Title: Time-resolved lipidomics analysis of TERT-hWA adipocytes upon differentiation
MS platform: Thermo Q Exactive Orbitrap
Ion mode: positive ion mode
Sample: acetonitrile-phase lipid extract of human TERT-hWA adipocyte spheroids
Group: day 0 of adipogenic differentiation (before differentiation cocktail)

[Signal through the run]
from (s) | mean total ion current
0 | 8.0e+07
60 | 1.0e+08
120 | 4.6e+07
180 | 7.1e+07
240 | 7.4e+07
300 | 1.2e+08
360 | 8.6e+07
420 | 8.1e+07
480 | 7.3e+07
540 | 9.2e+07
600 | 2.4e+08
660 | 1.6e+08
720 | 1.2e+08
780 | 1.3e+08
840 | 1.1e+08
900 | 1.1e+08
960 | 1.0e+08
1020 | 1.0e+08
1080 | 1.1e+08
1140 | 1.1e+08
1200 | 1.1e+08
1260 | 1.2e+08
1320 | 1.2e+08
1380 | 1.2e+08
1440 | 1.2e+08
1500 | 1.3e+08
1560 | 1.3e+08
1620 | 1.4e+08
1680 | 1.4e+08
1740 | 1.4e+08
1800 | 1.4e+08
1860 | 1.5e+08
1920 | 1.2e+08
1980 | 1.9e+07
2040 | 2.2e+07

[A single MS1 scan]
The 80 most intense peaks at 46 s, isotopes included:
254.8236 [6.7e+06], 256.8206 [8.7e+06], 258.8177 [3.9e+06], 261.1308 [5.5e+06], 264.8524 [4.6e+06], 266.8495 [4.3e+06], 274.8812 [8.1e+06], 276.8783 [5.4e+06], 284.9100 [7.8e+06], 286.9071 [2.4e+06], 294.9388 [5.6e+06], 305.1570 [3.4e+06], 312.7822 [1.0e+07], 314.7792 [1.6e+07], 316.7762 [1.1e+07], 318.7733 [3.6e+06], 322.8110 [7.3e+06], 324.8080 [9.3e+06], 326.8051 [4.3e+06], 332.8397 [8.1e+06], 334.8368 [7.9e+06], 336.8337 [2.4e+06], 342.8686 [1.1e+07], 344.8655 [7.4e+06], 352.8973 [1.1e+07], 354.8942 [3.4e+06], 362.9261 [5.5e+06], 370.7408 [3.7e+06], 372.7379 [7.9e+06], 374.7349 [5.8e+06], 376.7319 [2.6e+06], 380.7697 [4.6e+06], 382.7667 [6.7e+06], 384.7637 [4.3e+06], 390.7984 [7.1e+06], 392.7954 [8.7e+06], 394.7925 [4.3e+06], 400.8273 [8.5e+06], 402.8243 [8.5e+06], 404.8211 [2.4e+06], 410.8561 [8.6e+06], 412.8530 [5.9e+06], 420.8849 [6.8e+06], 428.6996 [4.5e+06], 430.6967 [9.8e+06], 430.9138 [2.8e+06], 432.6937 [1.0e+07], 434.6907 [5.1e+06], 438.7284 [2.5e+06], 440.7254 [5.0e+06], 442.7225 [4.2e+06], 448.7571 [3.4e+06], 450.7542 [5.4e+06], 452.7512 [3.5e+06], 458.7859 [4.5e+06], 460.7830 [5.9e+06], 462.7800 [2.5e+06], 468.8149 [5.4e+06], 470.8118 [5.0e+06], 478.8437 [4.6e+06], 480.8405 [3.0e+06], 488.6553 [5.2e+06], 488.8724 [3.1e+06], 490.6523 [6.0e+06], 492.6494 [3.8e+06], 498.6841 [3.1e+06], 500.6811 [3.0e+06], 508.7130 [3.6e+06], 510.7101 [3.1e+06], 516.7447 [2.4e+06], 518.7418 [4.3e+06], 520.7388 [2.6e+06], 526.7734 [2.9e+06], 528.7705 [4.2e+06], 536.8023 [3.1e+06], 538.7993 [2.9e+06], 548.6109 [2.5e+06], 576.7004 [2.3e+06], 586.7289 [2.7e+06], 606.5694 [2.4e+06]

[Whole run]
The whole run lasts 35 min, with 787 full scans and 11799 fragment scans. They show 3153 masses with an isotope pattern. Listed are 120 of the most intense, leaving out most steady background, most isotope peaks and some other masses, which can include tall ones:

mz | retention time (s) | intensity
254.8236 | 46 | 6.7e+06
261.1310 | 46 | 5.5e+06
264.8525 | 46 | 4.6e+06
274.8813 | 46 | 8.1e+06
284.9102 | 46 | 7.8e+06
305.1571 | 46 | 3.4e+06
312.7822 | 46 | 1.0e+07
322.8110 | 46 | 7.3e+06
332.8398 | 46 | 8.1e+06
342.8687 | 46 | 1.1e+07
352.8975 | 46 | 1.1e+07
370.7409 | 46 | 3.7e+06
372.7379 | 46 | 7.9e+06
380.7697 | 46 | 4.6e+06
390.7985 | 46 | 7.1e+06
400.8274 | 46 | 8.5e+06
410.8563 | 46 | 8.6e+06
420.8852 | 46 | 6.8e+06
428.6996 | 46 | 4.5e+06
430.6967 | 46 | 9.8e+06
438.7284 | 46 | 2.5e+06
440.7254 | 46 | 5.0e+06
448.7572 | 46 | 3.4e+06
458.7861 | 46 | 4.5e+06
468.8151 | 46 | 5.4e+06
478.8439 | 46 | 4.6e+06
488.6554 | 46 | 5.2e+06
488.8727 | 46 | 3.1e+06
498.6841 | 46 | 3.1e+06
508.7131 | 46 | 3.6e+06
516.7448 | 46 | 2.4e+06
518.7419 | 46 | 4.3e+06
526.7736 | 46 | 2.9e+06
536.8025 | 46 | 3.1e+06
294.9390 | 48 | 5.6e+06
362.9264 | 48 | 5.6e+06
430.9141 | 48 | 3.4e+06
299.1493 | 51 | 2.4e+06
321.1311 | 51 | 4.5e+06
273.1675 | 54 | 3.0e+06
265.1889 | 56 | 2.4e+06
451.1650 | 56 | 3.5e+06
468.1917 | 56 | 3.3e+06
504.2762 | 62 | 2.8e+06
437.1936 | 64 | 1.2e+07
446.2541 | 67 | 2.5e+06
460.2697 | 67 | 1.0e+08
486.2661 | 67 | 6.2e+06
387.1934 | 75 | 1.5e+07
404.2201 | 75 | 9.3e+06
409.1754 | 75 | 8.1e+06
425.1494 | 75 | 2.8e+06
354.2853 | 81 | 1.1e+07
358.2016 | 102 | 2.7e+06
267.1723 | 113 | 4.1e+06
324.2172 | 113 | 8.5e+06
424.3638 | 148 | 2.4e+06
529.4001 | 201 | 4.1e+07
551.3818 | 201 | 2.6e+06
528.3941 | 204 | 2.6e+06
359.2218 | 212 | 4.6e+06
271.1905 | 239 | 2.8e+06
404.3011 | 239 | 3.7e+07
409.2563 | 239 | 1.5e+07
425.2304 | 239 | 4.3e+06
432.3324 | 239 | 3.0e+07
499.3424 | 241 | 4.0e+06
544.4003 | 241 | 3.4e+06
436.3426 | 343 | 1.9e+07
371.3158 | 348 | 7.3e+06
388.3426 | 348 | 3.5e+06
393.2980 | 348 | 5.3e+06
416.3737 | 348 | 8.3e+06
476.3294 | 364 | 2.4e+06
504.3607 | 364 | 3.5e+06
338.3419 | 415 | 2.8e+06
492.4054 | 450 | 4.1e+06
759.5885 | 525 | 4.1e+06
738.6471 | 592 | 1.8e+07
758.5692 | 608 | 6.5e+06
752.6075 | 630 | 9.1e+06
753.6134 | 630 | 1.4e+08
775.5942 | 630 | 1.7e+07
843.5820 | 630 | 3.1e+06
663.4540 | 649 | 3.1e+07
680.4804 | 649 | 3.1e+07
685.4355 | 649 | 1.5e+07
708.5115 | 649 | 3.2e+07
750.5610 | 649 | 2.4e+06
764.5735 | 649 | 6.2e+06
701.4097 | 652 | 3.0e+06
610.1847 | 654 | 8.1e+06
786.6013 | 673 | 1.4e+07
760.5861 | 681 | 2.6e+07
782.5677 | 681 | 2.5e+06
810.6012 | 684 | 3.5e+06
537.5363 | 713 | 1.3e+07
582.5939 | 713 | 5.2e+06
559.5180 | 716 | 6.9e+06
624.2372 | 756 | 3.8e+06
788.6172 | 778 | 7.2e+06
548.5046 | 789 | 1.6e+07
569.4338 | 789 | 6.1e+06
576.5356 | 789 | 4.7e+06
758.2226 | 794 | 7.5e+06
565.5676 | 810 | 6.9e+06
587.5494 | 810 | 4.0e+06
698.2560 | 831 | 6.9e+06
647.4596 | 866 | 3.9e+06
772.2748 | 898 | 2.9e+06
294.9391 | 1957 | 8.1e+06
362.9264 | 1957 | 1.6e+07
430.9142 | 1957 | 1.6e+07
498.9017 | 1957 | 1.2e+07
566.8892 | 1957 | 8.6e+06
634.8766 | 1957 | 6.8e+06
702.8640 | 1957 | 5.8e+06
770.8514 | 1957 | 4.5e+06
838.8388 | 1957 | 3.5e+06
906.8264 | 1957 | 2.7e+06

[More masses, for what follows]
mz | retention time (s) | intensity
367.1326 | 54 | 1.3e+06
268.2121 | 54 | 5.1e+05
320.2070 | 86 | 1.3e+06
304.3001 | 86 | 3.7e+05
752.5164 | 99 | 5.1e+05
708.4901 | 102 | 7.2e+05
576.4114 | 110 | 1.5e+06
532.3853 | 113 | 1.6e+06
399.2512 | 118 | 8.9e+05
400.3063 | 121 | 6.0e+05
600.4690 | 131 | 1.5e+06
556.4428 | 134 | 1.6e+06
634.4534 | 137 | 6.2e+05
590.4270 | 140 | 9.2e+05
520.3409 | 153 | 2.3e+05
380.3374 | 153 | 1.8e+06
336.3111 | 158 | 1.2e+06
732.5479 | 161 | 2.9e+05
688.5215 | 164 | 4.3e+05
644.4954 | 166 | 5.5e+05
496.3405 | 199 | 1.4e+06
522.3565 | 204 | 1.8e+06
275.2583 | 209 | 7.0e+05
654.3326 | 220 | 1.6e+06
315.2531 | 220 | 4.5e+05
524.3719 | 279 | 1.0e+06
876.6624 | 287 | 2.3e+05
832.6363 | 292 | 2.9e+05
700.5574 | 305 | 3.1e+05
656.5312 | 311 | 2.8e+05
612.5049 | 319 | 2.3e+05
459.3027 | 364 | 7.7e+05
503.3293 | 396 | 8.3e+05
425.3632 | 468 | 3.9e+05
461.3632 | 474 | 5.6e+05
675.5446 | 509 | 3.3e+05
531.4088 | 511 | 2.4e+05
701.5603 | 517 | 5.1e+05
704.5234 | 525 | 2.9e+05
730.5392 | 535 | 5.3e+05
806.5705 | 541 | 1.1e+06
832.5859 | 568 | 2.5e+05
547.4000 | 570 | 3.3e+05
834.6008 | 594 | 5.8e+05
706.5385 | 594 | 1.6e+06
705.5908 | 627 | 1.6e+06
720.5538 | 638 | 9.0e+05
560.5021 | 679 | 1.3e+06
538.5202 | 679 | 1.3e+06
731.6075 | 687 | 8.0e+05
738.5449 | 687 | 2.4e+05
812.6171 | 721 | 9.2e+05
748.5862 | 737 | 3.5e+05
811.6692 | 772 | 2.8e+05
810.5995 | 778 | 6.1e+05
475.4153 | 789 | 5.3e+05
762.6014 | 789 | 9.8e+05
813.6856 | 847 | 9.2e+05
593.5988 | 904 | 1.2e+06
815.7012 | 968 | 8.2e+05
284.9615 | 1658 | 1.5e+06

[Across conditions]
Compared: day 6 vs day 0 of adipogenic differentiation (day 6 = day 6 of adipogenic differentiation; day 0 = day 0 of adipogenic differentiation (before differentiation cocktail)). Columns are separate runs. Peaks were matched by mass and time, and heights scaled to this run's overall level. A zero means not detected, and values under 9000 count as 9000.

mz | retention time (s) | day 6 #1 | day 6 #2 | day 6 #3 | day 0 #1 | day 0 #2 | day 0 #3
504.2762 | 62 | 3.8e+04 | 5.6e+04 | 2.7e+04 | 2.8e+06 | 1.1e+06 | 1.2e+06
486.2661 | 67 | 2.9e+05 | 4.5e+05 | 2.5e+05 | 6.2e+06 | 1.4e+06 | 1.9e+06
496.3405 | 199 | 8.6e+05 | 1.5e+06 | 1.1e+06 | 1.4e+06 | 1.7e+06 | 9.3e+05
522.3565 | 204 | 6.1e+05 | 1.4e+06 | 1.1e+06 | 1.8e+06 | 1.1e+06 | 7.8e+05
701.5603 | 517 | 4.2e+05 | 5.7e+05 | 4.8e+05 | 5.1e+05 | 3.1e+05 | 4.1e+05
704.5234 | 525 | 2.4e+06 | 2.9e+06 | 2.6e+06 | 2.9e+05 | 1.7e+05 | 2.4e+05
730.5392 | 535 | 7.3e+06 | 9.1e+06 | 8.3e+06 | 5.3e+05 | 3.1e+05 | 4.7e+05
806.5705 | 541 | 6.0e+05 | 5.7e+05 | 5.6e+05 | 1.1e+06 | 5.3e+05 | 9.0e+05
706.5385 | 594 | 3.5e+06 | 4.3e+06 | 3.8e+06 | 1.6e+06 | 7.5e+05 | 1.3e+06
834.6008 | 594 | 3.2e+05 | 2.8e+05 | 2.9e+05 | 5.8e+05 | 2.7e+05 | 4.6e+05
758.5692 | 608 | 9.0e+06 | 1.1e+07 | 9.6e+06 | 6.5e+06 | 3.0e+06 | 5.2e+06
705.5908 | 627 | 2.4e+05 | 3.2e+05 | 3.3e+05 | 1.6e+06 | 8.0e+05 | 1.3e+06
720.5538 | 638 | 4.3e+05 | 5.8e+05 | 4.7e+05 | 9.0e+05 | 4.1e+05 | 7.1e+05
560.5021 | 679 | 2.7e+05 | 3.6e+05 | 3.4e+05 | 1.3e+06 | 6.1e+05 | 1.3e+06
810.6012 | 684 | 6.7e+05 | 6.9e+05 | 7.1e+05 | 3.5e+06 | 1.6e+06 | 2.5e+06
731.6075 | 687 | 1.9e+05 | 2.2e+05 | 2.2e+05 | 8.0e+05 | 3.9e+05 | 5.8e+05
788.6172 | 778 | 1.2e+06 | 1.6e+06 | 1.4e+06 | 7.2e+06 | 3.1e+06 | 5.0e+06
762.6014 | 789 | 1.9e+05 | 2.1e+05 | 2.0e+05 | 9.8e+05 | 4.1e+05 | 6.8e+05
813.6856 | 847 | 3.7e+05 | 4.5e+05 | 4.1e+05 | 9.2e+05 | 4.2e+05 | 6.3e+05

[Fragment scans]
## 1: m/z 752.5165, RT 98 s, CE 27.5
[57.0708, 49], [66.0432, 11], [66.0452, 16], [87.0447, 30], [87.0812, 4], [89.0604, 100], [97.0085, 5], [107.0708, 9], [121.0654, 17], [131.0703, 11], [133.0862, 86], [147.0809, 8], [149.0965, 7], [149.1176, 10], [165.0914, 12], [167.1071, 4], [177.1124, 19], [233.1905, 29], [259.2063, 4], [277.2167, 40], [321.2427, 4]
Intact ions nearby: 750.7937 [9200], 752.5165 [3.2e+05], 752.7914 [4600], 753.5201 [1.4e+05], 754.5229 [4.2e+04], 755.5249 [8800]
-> [M+NH4]+ of C38H70O13, probably CC(C)(C)CC(C)(C)c1ccc(OCCOCCOCCOCCOCCOCCOCCOCCOCCOCCOCCOCCO)cc1. (p = 0.73). Likely class: Benzene and substituted derivatives.
Chance of each structure for C38H70O13 [M+NH4]+:
- CC(C)(C)CC(C)(C)c1ccc(OCCOCCOCCOCCOCCOCCOCCOCCOCCOCCOCCOCCO)cc1: 73%
- CCCCCCCCc1ccc(OCCOCCOCCOCCOCCOCCOCCOCCOCCOCCOCCOCCO)cc1: 4%
- other: 23%

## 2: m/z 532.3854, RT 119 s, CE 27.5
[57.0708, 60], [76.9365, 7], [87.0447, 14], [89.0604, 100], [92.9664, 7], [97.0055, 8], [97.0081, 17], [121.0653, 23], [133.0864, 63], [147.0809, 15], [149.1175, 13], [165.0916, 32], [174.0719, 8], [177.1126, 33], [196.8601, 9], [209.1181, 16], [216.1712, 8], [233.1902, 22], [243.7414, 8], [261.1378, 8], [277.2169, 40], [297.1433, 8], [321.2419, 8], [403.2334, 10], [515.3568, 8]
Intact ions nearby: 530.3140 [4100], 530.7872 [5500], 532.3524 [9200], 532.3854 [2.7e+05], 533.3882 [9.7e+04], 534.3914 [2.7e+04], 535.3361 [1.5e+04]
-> [M+NH4]+ of C28H50O8, probably CC(C)(C)CC(C)(C)c1ccc(OCCOCCOCCOCCOCCOCCOCCO)cc1. (p = 0.76). Likely class: Benzene and substituted derivatives.
Chance of each structure for C28H50O8 [M+NH4]+:
- CC(C)(C)CC(C)(C)c1ccc(OCCOCCOCCOCCOCCOCCOCCO)cc1: 76%
- other: 24%

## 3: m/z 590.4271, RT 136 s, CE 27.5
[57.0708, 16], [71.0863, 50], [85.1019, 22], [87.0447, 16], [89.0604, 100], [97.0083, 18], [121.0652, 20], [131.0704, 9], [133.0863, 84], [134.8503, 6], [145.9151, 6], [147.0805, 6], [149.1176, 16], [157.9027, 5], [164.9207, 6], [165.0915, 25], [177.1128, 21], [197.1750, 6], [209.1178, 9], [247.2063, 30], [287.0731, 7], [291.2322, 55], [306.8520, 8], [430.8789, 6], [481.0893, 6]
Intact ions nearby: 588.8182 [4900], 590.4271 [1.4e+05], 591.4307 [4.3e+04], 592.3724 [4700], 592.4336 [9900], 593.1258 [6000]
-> Tentatively CCCCCCCCCc1ccc(OCCOCCOCCOCCOCCOCCOCCOCCO)cc1 or a related isomer (C31H56O9, [M+NH4]+). (p = 0.53). Likely class: Phenol ethers.
Chance of each structure for C31H56O9 [M+NH4]+:
- CCCCCCCCCc1ccc(OCCOCCOCCOCCOCCOCCOCCOCCO)cc1: 42%
- CCCCCCC(C)(C)c1ccc(OCCOCCOCCOCCOCCOCCOCCOCCO)cc1: 7%
- CCC(C)CCC(CC)c1ccc(OCCOCCOCCOCCOCCOCCOCCOCCO)cc1: 3%
- other: 48%

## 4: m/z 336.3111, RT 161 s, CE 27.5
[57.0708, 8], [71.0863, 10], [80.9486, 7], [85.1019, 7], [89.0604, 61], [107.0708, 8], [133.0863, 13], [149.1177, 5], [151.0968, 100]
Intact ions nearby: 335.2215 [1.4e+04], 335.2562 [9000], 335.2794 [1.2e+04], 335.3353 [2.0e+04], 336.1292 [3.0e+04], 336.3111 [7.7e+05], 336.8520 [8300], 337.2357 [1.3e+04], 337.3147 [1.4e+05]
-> Likely Triethylene Glycol Monododecyl Ether, CCCCCCCCCCCCOCCOCCOCCO or a close isomer (C18H38O4, [M+NH4]+). (p = 0.76) Likely class: Organooxygen compounds.

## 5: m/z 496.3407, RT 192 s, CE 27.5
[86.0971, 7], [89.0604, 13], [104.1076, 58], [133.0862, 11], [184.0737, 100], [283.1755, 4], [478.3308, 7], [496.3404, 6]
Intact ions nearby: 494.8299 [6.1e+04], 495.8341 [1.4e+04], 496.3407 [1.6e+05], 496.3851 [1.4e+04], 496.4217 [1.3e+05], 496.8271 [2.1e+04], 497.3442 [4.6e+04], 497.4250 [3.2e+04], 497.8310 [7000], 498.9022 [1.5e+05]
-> LPC 16:0, C24H51NO7P, [M]+ (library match). Branching and the place of the chain on the backbone are not determined. (lysophosphatidylcholine)

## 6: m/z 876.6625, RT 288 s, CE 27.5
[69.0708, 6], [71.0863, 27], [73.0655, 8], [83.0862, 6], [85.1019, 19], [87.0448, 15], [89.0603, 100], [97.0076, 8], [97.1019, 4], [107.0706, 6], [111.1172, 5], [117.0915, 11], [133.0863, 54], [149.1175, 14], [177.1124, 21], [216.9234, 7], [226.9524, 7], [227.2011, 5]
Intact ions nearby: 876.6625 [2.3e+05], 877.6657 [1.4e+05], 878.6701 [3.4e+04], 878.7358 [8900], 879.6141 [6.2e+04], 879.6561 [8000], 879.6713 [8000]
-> Tentatively CCCCCCCCCCCCCCCCOCCOCCOCCOCCOCCOCCOCCOCCOCCOCCOCCOCCOCCOCCO or a related isomer (C44H90O15, [M+NH4]+). (p = 0.58) Likely class: Organooxygen compounds.

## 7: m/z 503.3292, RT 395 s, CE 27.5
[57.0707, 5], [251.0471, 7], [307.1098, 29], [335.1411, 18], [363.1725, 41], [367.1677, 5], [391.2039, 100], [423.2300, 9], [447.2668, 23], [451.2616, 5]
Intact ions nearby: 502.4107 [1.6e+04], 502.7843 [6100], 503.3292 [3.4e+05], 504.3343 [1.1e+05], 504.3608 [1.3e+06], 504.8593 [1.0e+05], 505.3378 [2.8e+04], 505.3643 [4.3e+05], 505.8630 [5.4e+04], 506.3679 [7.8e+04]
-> Tentatively bis(2,4-ditert-butylphenyl) ethyl phosphate, CCOP(=O)(Oc1ccc(C(C)(C)C)cc1C(C)(C)C)Oc1ccc(C(C)(C)C)cc1C(C)(C)C (C30H47O4P, [M+H]+). (p = 0.66). Likely class: Organic phosphoric acids and derivatives.
Chance of each structure for C30H47O4P [M+H]+:
- bis(2,4-ditert-butylphenyl) ethyl phosphate, CCOP(=O)(Oc1ccc(C(C)(C)C)cc1C(C)(C)C)Oc1ccc(C(C)(C)C)cc1C(C)(C)C: 66%
- other: 34%

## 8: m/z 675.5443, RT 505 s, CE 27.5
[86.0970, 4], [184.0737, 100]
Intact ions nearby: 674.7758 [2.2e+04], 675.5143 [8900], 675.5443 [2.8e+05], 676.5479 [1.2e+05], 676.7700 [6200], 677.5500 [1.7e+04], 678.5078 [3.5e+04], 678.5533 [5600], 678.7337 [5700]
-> Lipid: SM 32:1;O2 (C37H75N2O6P, [M+H]+).

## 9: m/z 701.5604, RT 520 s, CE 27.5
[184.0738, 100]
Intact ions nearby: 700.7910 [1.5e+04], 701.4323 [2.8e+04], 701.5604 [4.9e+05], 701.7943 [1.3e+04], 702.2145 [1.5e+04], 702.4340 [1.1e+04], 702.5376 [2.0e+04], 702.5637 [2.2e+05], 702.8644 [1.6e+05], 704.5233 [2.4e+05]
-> sphingomyelin; SM 34:2;O2; C39H77N2O6P; [M+H]+.

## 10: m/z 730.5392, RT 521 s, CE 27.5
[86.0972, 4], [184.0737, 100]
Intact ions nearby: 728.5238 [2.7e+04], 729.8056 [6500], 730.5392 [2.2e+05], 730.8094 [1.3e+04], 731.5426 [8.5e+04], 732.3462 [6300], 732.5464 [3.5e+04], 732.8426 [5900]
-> PC 32:2, C40H76NO8P, [M+H]+; phosphatidylcholine by its class-specific fragments.

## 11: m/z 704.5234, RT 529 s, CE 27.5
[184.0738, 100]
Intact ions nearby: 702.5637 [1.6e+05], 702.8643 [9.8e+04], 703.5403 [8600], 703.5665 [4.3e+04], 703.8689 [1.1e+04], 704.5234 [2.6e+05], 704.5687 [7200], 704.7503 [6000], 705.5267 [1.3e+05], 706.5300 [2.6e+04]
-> [M+H]+ of PC 30:1, C38H74NO8P. (p = 0.99)

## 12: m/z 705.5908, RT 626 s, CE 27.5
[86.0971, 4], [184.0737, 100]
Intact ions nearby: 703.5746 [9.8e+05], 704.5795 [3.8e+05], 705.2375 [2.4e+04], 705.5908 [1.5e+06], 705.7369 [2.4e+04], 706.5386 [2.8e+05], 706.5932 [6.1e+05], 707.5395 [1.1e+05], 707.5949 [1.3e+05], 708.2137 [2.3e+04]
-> SM 34:0;O2, C39H81N2O6P, [M+H]+; sphingomyelin by its class-specific fragments.

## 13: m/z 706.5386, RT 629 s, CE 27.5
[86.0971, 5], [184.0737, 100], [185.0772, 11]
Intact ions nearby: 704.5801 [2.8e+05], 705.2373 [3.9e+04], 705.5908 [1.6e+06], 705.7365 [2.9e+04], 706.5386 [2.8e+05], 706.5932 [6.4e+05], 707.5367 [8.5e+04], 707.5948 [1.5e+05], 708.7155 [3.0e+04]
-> Likely formula C38H76NO8P ([M+H]+, ion C38H77NO8P+). (p = 0.97) Likely class: Glycerophospholipids.

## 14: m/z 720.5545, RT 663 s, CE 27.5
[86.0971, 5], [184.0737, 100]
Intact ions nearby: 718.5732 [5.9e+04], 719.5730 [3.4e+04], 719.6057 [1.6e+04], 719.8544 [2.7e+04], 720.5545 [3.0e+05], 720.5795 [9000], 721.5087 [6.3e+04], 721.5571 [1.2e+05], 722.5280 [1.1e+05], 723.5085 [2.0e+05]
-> phosphatidylcholine; PC 31:0; C39H78NO8P; [M+H]+.

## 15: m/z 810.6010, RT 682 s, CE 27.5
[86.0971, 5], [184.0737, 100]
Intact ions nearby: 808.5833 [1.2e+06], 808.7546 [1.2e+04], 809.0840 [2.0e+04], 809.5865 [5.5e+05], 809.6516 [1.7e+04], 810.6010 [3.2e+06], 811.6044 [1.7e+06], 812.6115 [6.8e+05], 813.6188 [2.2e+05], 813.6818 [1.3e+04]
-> Level 3: PC 38:4 | C46H84NO8P | [M+H]+.

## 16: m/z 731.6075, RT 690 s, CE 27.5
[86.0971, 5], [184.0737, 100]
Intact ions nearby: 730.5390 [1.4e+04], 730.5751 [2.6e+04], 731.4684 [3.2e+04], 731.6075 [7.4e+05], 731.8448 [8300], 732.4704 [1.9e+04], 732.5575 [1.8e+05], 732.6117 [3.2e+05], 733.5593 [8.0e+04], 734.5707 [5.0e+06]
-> sphingomyelin; SM 36:1;O2; C41H83N2O6P; [M+H]+.

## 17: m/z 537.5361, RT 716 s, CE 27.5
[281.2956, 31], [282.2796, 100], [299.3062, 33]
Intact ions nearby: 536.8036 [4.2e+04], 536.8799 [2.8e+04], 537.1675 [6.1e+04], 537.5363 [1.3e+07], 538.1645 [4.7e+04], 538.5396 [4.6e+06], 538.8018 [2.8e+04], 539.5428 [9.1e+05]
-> Likely N-[2-(hexadecanoylamino)ethyl]hexadecanamide, CCCCCCCCCCCCCCCC(=O)NCCNC(=O)CCCCCCCCCCCCCCC or a close isomer (C34H68N2O2, [M+H]+). (p = 0.73) Likely class: Fatty Acyls.

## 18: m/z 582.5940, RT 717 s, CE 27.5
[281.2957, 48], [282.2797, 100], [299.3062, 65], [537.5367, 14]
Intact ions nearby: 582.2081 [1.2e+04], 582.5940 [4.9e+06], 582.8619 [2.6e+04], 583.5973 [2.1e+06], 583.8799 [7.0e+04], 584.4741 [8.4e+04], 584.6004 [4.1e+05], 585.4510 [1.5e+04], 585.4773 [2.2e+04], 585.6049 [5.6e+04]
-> Tentatively N-[2-(hexadecanoylamino)ethyl]octadecanamide, CCCCCCCCCCCCCCCCCC(=O)NCCNC(=O)CCCCCCCCCCCCCCC or a related isomer (C36H72N2O2, [M+NH4]+). (p = 0.65)

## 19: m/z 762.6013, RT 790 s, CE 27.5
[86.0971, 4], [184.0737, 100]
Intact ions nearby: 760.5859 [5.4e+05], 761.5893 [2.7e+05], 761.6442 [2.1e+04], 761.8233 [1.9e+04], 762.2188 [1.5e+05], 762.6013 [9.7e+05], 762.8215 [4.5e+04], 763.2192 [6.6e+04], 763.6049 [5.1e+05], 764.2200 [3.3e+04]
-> [M+H]+ of PC 34:0, C42H84NO8P (rule-based lipid annotation). Only the total of carbons and double bonds is known.

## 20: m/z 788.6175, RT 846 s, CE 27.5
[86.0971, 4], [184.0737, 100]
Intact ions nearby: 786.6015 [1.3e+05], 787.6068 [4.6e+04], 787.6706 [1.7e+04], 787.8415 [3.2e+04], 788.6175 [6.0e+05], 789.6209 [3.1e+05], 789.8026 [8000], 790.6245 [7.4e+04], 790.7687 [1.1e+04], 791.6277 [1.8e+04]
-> Likely formula C44H86NO8P ([M+H]+, ion C44H87NO8P+). (p = 0.99)

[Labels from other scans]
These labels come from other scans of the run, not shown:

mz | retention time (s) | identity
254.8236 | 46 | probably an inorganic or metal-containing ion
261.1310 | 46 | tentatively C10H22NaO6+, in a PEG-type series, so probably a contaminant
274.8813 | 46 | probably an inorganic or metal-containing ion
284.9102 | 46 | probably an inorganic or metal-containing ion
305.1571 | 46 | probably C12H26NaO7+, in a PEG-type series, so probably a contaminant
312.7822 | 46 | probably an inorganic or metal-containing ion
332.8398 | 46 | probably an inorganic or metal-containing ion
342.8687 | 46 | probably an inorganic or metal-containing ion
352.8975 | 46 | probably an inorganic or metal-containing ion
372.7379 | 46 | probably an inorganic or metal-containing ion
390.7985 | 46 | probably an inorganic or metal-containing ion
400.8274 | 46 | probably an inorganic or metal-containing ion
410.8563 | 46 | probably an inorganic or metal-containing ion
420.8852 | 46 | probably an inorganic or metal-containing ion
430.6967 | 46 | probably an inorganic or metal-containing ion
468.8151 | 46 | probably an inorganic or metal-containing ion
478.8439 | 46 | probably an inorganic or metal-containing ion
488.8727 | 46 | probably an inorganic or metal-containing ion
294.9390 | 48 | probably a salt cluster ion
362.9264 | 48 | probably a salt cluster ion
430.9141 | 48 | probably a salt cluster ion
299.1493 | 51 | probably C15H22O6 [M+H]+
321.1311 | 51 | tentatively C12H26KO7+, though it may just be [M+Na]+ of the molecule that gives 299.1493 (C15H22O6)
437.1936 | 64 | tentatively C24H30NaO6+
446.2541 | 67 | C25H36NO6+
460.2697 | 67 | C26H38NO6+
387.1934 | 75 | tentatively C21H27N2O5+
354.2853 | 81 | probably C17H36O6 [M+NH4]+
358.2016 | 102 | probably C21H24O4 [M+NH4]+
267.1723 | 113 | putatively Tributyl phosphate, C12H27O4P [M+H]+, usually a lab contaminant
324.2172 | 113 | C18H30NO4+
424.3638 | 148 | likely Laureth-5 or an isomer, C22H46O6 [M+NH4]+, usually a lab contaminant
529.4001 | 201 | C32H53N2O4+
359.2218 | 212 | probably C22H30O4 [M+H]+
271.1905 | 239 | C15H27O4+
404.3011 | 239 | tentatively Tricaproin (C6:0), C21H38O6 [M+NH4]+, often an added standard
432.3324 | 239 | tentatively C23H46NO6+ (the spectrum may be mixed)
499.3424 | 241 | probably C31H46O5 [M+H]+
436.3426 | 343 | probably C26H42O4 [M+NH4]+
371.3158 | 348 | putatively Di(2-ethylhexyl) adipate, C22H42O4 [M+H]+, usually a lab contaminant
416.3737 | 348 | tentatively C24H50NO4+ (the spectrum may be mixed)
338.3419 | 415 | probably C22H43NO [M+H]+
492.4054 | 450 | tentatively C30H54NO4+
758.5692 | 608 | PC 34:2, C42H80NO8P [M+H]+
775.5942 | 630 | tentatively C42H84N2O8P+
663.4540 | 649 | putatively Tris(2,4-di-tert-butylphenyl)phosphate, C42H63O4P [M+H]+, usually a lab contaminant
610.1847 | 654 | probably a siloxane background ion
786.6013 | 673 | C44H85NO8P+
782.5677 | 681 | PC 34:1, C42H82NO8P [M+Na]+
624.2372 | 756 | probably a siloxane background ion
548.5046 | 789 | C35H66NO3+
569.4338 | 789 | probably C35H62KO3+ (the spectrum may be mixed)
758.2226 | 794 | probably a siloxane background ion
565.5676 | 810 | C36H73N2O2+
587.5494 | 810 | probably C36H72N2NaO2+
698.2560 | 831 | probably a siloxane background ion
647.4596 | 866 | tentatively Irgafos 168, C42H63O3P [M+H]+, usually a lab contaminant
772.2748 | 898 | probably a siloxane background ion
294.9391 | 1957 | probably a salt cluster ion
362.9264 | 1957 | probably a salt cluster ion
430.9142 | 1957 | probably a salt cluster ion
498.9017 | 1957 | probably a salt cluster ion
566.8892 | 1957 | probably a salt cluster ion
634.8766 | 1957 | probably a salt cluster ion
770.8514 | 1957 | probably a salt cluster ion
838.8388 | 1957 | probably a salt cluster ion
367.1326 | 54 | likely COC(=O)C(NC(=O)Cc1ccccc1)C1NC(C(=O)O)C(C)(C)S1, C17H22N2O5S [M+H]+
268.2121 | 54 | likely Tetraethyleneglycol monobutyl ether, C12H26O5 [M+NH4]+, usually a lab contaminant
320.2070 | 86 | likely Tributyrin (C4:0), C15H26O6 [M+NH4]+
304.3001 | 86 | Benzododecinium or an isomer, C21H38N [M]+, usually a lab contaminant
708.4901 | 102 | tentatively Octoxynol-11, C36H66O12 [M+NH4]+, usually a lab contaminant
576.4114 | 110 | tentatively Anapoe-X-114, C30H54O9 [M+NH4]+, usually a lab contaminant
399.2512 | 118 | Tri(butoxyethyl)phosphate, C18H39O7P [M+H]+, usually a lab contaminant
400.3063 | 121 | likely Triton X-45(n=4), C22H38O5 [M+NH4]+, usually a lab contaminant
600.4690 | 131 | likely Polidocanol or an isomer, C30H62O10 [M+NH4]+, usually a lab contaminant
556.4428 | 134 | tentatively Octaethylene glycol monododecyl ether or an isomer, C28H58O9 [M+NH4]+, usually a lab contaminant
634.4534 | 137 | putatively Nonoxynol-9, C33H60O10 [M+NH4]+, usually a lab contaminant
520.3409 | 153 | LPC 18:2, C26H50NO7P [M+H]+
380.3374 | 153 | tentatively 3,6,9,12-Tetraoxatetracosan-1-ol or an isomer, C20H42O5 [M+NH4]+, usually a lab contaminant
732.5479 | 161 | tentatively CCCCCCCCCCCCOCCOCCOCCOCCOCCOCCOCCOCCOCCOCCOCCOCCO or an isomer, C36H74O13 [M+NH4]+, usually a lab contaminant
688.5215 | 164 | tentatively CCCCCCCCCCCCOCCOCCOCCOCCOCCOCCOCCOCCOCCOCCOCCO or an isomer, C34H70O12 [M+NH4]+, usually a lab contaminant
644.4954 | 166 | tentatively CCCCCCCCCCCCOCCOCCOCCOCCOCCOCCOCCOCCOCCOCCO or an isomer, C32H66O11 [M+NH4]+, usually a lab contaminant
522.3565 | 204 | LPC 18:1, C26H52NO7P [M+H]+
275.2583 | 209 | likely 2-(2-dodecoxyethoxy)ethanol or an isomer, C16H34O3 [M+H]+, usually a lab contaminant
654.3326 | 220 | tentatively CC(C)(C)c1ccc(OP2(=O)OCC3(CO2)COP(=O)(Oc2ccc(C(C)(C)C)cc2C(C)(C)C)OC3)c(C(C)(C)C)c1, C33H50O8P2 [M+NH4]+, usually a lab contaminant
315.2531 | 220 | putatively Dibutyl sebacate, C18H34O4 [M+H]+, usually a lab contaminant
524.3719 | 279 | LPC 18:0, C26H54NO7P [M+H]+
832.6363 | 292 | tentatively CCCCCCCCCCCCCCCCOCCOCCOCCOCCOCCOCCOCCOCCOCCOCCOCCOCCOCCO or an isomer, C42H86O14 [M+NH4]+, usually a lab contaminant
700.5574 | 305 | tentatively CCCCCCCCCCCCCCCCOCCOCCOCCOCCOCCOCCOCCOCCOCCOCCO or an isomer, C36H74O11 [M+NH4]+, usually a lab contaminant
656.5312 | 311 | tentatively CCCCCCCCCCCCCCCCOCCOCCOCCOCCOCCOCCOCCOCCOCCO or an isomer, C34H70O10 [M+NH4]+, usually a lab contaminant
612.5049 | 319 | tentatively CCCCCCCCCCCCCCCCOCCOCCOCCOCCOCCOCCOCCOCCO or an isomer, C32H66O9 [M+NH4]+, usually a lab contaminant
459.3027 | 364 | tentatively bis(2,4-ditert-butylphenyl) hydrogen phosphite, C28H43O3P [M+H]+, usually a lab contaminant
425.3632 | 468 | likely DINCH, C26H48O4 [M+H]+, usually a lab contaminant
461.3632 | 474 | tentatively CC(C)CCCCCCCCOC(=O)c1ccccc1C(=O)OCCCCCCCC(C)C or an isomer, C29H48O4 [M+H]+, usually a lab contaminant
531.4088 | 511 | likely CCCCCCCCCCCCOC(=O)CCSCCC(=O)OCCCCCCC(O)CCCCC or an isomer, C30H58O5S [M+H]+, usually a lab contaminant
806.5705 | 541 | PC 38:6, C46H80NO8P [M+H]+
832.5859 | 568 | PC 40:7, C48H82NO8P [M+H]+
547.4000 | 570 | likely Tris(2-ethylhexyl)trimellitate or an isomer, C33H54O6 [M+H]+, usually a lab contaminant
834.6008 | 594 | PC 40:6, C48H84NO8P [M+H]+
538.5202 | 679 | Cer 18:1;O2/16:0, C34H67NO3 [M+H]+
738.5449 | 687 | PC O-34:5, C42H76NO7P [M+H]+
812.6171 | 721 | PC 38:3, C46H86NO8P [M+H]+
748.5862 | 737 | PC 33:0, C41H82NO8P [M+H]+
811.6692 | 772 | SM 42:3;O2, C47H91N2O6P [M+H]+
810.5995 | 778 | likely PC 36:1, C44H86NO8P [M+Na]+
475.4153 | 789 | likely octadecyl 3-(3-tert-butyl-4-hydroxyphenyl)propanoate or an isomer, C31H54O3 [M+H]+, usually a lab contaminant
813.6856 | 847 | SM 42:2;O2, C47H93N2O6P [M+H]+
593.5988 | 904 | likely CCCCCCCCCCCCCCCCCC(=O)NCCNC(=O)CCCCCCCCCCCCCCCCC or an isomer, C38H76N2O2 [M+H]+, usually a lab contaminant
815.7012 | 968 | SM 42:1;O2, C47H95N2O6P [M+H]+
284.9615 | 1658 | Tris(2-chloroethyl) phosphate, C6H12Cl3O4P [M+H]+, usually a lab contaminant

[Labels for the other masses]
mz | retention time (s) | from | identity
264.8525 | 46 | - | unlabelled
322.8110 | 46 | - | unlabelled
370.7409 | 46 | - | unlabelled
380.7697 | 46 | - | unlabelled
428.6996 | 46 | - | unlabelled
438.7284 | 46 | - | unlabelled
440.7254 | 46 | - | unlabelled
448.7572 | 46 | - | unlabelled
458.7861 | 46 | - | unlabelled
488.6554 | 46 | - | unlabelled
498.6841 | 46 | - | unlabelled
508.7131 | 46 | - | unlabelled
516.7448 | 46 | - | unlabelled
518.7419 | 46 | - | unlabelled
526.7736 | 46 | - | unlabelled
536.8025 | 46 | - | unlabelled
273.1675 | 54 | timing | probably [M+Na]+ of the molecule that gives 268.2121 (likely Tetraethyleneglycol monobutyl ether), usually a lab contaminant
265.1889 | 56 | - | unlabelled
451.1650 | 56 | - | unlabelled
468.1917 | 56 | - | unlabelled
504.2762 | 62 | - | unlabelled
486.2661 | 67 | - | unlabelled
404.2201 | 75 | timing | probably [M+NH4]+ of the molecule that gives 387.1934 (tentatively C21H26N2O5)
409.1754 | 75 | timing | probably [M+Na]+ of the molecule that gives 387.1934 (tentatively C21H26N2O5)
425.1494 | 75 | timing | probably [M+K]+ of the molecule that gives 387.1934 (tentatively C21H26N2O5)
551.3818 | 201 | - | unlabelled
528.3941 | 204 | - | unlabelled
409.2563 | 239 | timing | probably [M+Na]+ of the molecule that gives 404.3011 (tentatively Tricaproin (C6:0)), often an added standard
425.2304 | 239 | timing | probably [M+K]+ of the molecule that gives 404.3011 (tentatively Tricaproin (C6:0)), often an added standard
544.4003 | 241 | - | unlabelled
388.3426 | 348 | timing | probably [M+NH4]+ of the molecule that gives 371.3158 (putatively Di(2-ethylhexyl) adipate), usually a lab contaminant
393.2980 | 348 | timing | probably [M+Na]+ of the molecule that gives 371.3158 (putatively Di(2-ethylhexyl) adipate), usually a lab contaminant
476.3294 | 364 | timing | probably [M+NH4]+ of the molecule that gives 459.3027 (C28H43O3P), usually a lab contaminant
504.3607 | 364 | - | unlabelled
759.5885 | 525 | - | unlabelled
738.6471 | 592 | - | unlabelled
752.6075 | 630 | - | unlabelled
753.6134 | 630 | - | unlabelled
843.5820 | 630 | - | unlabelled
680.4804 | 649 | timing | probably [M+NH4]+ of the molecule that gives 663.4540 (putatively Tris(2,4-di-tert-butylphenyl)phosphate), usually a lab contaminant
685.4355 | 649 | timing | probably [M+Na]+ of the molecule that gives 663.4540 (putatively Tris(2,4-di-tert-butylphenyl)phosphate), usually a lab contaminant
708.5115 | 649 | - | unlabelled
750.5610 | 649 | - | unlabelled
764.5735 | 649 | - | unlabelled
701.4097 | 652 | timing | probably [M+K]+ of the molecule that gives 663.4540 (putatively Tris(2,4-di-tert-butylphenyl)phosphate), usually a lab contaminant
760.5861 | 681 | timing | probably [M+H]+ of the molecule that gives 782.5677 (PC 34:1)
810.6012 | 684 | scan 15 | PC 38:4, C46H84NO8P [M+H]+
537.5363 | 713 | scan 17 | likely N-[2-(hexadecanoylamino)ethyl]hexadecanamide or an isomer, C34H68N2O2 [M+H]+, usually a lab contaminant
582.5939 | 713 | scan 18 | tentatively N-[2-(hexadecanoylamino)ethyl]octadecanamide or an isomer, C36H72N2O2 [M+NH4]+, usually a lab contaminant
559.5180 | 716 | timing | probably [M+Na]+ of the molecule that gives 537.5363 (likely N-[2-(hexadecanoylamino)ethyl]hexadecanamide or an isomer), usually a lab contaminant
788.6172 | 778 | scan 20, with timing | probably [M+H]+ of the molecule that gives 810.5995 (likely PC 36:1)
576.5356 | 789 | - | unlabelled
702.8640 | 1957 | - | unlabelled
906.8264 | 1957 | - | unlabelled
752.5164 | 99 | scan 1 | likely CC(C)(C)CC(C)(C)c1ccc(OCCOCCOCCOCCOCCOCCOCCOCCOCCOCCOCCOCCO)cc1, C38H70O13 [M+NH4]+, usually a lab contaminant
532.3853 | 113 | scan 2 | likely CC(C)(C)CC(C)(C)c1ccc(OCCOCCOCCOCCOCCOCCOCCO)cc1, C28H50O8 [M+NH4]+, usually a lab contaminant
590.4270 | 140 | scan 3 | tentatively CCCCCCCCCc1ccc(OCCOCCOCCOCCOCCOCCOCCOCCO)cc1 or an isomer, C31H56O9 [M+NH4]+, usually a lab contaminant
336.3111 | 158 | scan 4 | likely Triethylene Glycol Monododecyl Ether or an isomer, C18H38O4 [M+NH4]+, usually a lab contaminant
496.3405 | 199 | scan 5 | putatively LPC 16:0, C24H51NO7P [M]+
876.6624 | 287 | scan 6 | tentatively CCCCCCCCCCCCCCCCOCCOCCOCCOCCOCCOCCOCCOCCOCCOCCOCCOCCOCCOCCO or an isomer, C44H90O15 [M+NH4]+, usually a lab contaminant
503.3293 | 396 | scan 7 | tentatively bis(2,4-ditert-butylphenyl) ethyl phosphate, C30H47O4P [M+H]+, usually a lab contaminant
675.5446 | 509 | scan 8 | SM 32:1;O2, C37H75N2O6P [M+H]+
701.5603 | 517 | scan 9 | SM 34:2;O2, C39H77N2O6P [M+H]+
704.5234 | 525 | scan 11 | PC 30:1, C38H74NO8P [M+H]+
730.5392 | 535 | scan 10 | PC 32:2, C40H76NO8P [M+H]+
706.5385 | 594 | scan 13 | probably C38H76NO8P [M+H]+
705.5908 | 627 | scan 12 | SM 34:0;O2, C39H81N2O6P [M+H]+
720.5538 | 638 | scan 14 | PC 31:0, C39H78NO8P [M+H]+
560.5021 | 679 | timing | probably [M+Na]+ of the molecule that gives 538.5202 (Cer 18:1;O2/16:0)
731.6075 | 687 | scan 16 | SM 36:1;O2, C41H83N2O6P [M+H]+
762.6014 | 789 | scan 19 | PC 34:0, C42H84NO8P [M+H]+

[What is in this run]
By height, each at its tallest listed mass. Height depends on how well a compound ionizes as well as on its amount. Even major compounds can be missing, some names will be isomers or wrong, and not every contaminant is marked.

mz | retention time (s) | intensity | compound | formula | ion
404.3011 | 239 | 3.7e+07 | tentatively Tricaproin (C6:0), often an added standard | C21H38O6 | [M+NH4]+
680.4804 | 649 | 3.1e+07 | putatively Tris(2,4-di-tert-butylphenyl)phosphate, usually a lab contaminant | C42H63O4P | probably [M+NH4]+
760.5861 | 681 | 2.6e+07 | PC 34:1 | C42H82NO8P | probably [M+H]+
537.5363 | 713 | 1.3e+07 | likely N-[2-(hexadecanoylamino)ethyl]hexadecanamide or an isomer, usually a lab contaminant | C34H68N2O2 | [M+H]+
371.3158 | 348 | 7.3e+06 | putatively Di(2-ethylhexyl) adipate, usually a lab contaminant | C22H42O4 | [M+H]+
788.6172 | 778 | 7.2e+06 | likely PC 36:1 | C44H86NO8P | probably [M+H]+
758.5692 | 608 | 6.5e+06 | PC 34:2 | C42H80NO8P | [M+H]+
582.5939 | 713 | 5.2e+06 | tentatively N-[2-(hexadecanoylamino)ethyl]octadecanamide or an isomer, usually a lab contaminant | C36H72N2O2 | [M+NH4]+
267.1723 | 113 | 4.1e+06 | putatively Tributyl phosphate, usually a lab contaminant | C12H27O4P | [M+H]+
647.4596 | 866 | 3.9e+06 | tentatively Irgafos 168, usually a lab contaminant | C42H63O3P | [M+H]+
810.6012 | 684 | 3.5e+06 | PC 38:4 | C46H84NO8P | [M+H]+
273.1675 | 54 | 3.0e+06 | likely Tetraethyleneglycol monobutyl ether, usually a lab contaminant | C12H26O5 | probably [M+Na]+
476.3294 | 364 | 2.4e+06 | tentatively bis(2,4-ditert-butylphenyl) hydrogen phosphite, usually a lab contaminant | C28H43O3P | probably [M+NH4]+
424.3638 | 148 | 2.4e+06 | likely Laureth-5 or an isomer, usually a lab contaminant | C22H46O6 | [M+NH4]+
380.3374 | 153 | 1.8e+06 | tentatively 3,6,9,12-Tetraoxatetracosan-1-ol or an isomer, usually a lab contaminant | C20H42O5 | [M+NH4]+
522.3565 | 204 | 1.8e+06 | LPC 18:1 | C26H52NO7P | [M+H]+
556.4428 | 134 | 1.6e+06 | tentatively Octaethylene glycol monododecyl ether or an isomer, usually a lab contaminant | C28H58O9 | [M+NH4]+
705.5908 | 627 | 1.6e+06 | SM 34:0;O2 | C39H81N2O6P | [M+H]+
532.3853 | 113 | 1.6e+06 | likely CC(C)(C)CC(C)(C)c1ccc(OCCOCCOCCOCCOCCOCCOCCO)cc1, usually a lab contaminant | C28H50O8 | [M+NH4]+
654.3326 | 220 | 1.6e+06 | tentatively CC(C)(C)c1ccc(OP2(=O)OCC3(CO2)COP(=O)(Oc2ccc(C(C)(C)C)cc2C(C)(C)C)OC3)c(C(C)(C)C)c1, usually a lab contaminant | C33H50O8P2 | [M+NH4]+
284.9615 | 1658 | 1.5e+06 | Tris(2-chloroethyl) phosphate, usually a lab contaminant | C6H12Cl3O4P | [M+H]+
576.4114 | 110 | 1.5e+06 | tentatively Anapoe-X-114, usually a lab contaminant | C30H54O9 | [M+NH4]+
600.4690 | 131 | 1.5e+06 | likely Polidocanol or an isomer, usually a lab contaminant | C30H62O10 | [M+NH4]+
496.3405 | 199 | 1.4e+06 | putatively LPC 16:0 | C24H51NO7P | [M]+
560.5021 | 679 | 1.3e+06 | Cer 18:1;O2/16:0 | C34H67NO3 | probably [M+Na]+
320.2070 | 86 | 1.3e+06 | likely Tributyrin (C4:0) | C15H26O6 | [M+NH4]+
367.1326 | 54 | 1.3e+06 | likely COC(=O)C(NC(=O)Cc1ccccc1)C1NC(C(=O)O)C(C)(C)S1 | C17H22N2O5S | [M+H]+
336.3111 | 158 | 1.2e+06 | likely Triethylene Glycol Monododecyl Ether or an isomer, usually a lab contaminant | C18H38O4 | [M+NH4]+
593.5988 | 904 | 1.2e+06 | likely CCCCCCCCCCCCCCCCCC(=O)NCCNC(=O)CCCCCCCCCCCCCCCCC or an isomer, usually a lab contaminant | C38H76N2O2 | [M+H]+
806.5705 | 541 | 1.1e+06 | PC 38:6 | C46H80NO8P | [M+H]+
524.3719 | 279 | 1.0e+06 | LPC 18:0 | C26H54NO7P | [M+H]+
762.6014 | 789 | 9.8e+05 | PC 34:0 | C42H84NO8P | [M+H]+
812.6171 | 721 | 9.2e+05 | PC 38:3 | C46H86NO8P | [M+H]+
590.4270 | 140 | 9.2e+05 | tentatively CCCCCCCCCc1ccc(OCCOCCOCCOCCOCCOCCOCCOCCO)cc1 or an isomer, usually a lab contaminant | C31H56O9 | [M+NH4]+
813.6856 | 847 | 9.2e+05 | SM 42:2;O2 | C47H93N2O6P | [M+H]+
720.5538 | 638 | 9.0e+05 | PC 31:0 | C39H78NO8P | [M+H]+
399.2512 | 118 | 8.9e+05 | Tri(butoxyethyl)phosphate, usually a lab contaminant | C18H39O7P | [M+H]+
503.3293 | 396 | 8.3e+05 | tentatively bis(2,4-ditert-butylphenyl) ethyl phosphate, usually a lab contaminant | C30H47O4P | [M+H]+
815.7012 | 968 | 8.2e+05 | SM 42:1;O2 | C47H95N2O6P | [M+H]+
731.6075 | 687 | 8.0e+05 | SM 36:1;O2 | C41H83N2O6P | [M+H]+
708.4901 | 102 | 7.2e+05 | tentatively Octoxynol-11, usually a lab contaminant | C36H66O12 | [M+NH4]+
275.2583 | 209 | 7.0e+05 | likely 2-(2-dodecoxyethoxy)ethanol or an isomer, usually a lab contaminant | C16H34O3 | [M+H]+
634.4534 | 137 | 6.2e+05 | putatively Nonoxynol-9, usually a lab contaminant | C33H60O10 | [M+NH4]+
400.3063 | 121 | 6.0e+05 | likely Triton X-45(n=4), usually a lab contaminant | C22H38O5 | [M+NH4]+
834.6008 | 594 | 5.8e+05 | PC 40:6 | C48H84NO8P | [M+H]+
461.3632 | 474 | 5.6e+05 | tentatively CC(C)CCCCCCCCOC(=O)c1ccccc1C(=O)OCCCCCCCC(C)C or an isomer, usually a lab contaminant | C29H48O4 | [M+H]+
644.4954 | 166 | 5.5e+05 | tentatively CCCCCCCCCCCCOCCOCCOCCOCCOCCOCCOCCOCCOCCOCCO or an isomer, usually a lab contaminant | C32H66O11 | [M+NH4]+
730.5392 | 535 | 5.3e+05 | PC 32:2 | C40H76NO8P | [M+H]+
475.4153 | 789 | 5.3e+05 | likely octadecyl 3-(3-tert-butyl-4-hydroxyphenyl)propanoate or an isomer, usually a lab contaminant | C31H54O3 | [M+H]+
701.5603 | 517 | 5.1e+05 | SM 34:2;O2 | C39H77N2O6P | [M+H]+
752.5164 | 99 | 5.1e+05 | likely CC(C)(C)CC(C)(C)c1ccc(OCCOCCOCCOCCOCCOCCOCCOCCOCCOCCOCCOCCO)cc1, usually a lab contaminant | C38H70O13 | [M+NH4]+
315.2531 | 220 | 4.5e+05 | putatively Dibutyl sebacate, usually a lab contaminant | C18H34O4 | [M+H]+
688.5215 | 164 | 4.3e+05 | tentatively CCCCCCCCCCCCOCCOCCOCCOCCOCCOCCOCCOCCOCCOCCOCCO or an isomer, usually a lab contaminant | C34H70O12 | [M+NH4]+
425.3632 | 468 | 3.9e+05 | likely DINCH, usually a lab contaminant | C26H48O4 | [M+H]+
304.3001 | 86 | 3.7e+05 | Benzododecinium or an isomer, usually a lab contaminant | C21H38N | [M]+
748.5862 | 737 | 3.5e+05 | PC 33:0 | C41H82NO8P | [M+H]+
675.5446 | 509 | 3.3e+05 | SM 32:1;O2 | C37H75N2O6P | [M+H]+
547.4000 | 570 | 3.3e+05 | likely Tris(2-ethylhexyl)trimellitate or an isomer, usually a lab contaminant | C33H54O6 | [M+H]+
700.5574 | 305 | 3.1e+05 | tentatively CCCCCCCCCCCCCCCCOCCOCCOCCOCCOCCOCCOCCOCCOCCOCCO or an isomer, usually a lab contaminant | C36H74O11 | [M+NH4]+
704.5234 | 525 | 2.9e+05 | PC 30:1 | C38H74NO8P | [M+H]+
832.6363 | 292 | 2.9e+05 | tentatively CCCCCCCCCCCCCCCCOCCOCCOCCOCCOCCOCCOCCOCCOCCOCCOCCOCCOCCO or an isomer, usually a lab contaminant | C42H86O14 | [M+NH4]+
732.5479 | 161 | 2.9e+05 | tentatively CCCCCCCCCCCCOCCOCCOCCOCCOCCOCCOCCOCCOCCOCCOCCOCCO or an isomer, usually a lab contaminant | C36H74O13 | [M+NH4]+
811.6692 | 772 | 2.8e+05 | SM 42:3;O2 | C47H91N2O6P | [M+H]+
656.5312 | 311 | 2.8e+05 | tentatively CCCCCCCCCCCCCCCCOCCOCCOCCOCCOCCOCCOCCOCCOCCO or an isomer, usually a lab contaminant | C34H70O10 | [M+NH4]+
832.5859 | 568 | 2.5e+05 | PC 40:7 | C48H82NO8P | [M+H]+
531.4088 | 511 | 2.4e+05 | likely CCCCCCCCCCCCOC(=O)CCSCCC(=O)OCCCCCCC(O)CCCCC or an isomer, usually a lab contaminant | C30H58O5S | [M+H]+
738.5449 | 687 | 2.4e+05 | PC O-34:5 | C42H76NO7P | [M+H]+
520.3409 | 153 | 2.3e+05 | LPC 18:2 | C26H50NO7P | [M+H]+
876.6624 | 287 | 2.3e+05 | tentatively CCCCCCCCCCCCCCCCOCCOCCOCCOCCOCCOCCOCCOCCOCCOCCOCCOCCOCCOCCO or an isomer, usually a lab contaminant | C44H90O15 | [M+NH4]+
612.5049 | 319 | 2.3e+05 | tentatively CCCCCCCCCCCCCCCCOCCOCCOCCOCCOCCOCCOCCOCCO or an isomer, usually a lab contaminant | C32H66O9 | [M+NH4]+

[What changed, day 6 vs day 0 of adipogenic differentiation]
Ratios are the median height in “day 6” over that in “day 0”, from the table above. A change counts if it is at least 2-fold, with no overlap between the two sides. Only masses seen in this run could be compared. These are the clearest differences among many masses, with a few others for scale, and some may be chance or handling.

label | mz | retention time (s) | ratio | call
PC 32:2, C40H76NO8P [M+H]+ | 730.5392 | 535 | 18 | higher in day 6
PC 30:1, C38H74NO8P [M+H]+ | 704.5234 | 525 | 11 | higher in day 6
probably C38H76NO8P [M+H]+ | 706.5385 | 594 | 2.9 | higher in day 6
PC 34:2, C42H80NO8P [M+H]+ | 758.5692 | 608 | 1.8 | no clear change
SM 34:2;O2, C39H77N2O6P [M+H]+ | 701.5603 | 517 | 1.2 | no clear change
LPC 18:1, C26H52NO7P [M+H]+ | 522.3565 | 204 | 1 | no clear change
putatively LPC 16:0, C24H51NO7P [M]+ | 496.3405 | 199 | 0.79 | no clear change
PC 31:0, C39H78NO8P [M+H]+ | 720.5538 | 638 | 0.66 | no clear change
SM 42:2;O2, C47H93N2O6P [M+H]+ | 813.6856 | 847 | 0.65 | no clear change
PC 38:6, C46H80NO8P [M+H]+ | 806.5705 | 541 | 0.63 | no clear change
PC 40:6, C48H84NO8P [M+H]+ | 834.6008 | 594 | 0.63 | no clear change
SM 36:1;O2, C41H83N2O6P [M+H]+ | 731.6075 | 687 | 0.38 | lower in day 6
PC 34:0, C42H84NO8P [M+H]+ | 762.6014 | 789 | 0.29 | lower in day 6
probably [M+H]+ of the molecule that gives 810.5995 (likely PC 36:1) | 788.6172 | 778 | 0.28 | lower in day 6
PC 38:4, C46H84NO8P [M+H]+ | 810.6012 | 684 | 0.28 | lower in day 6
probably [M+Na]+ of the molecule that gives 538.5202 (Cer 18:1;O2/16:0) | 560.5021 | 679 | 0.26 | lower in day 6
SM 34:0;O2, C39H81N2O6P [M+H]+ | 705.5908 | 627 | 0.246 | lower in day 6
unlabelled | 486.2661 | 67 | 0.15 | lower in day 6
unlabelled | 504.2762 | 62 | 0.032 | lower in day 6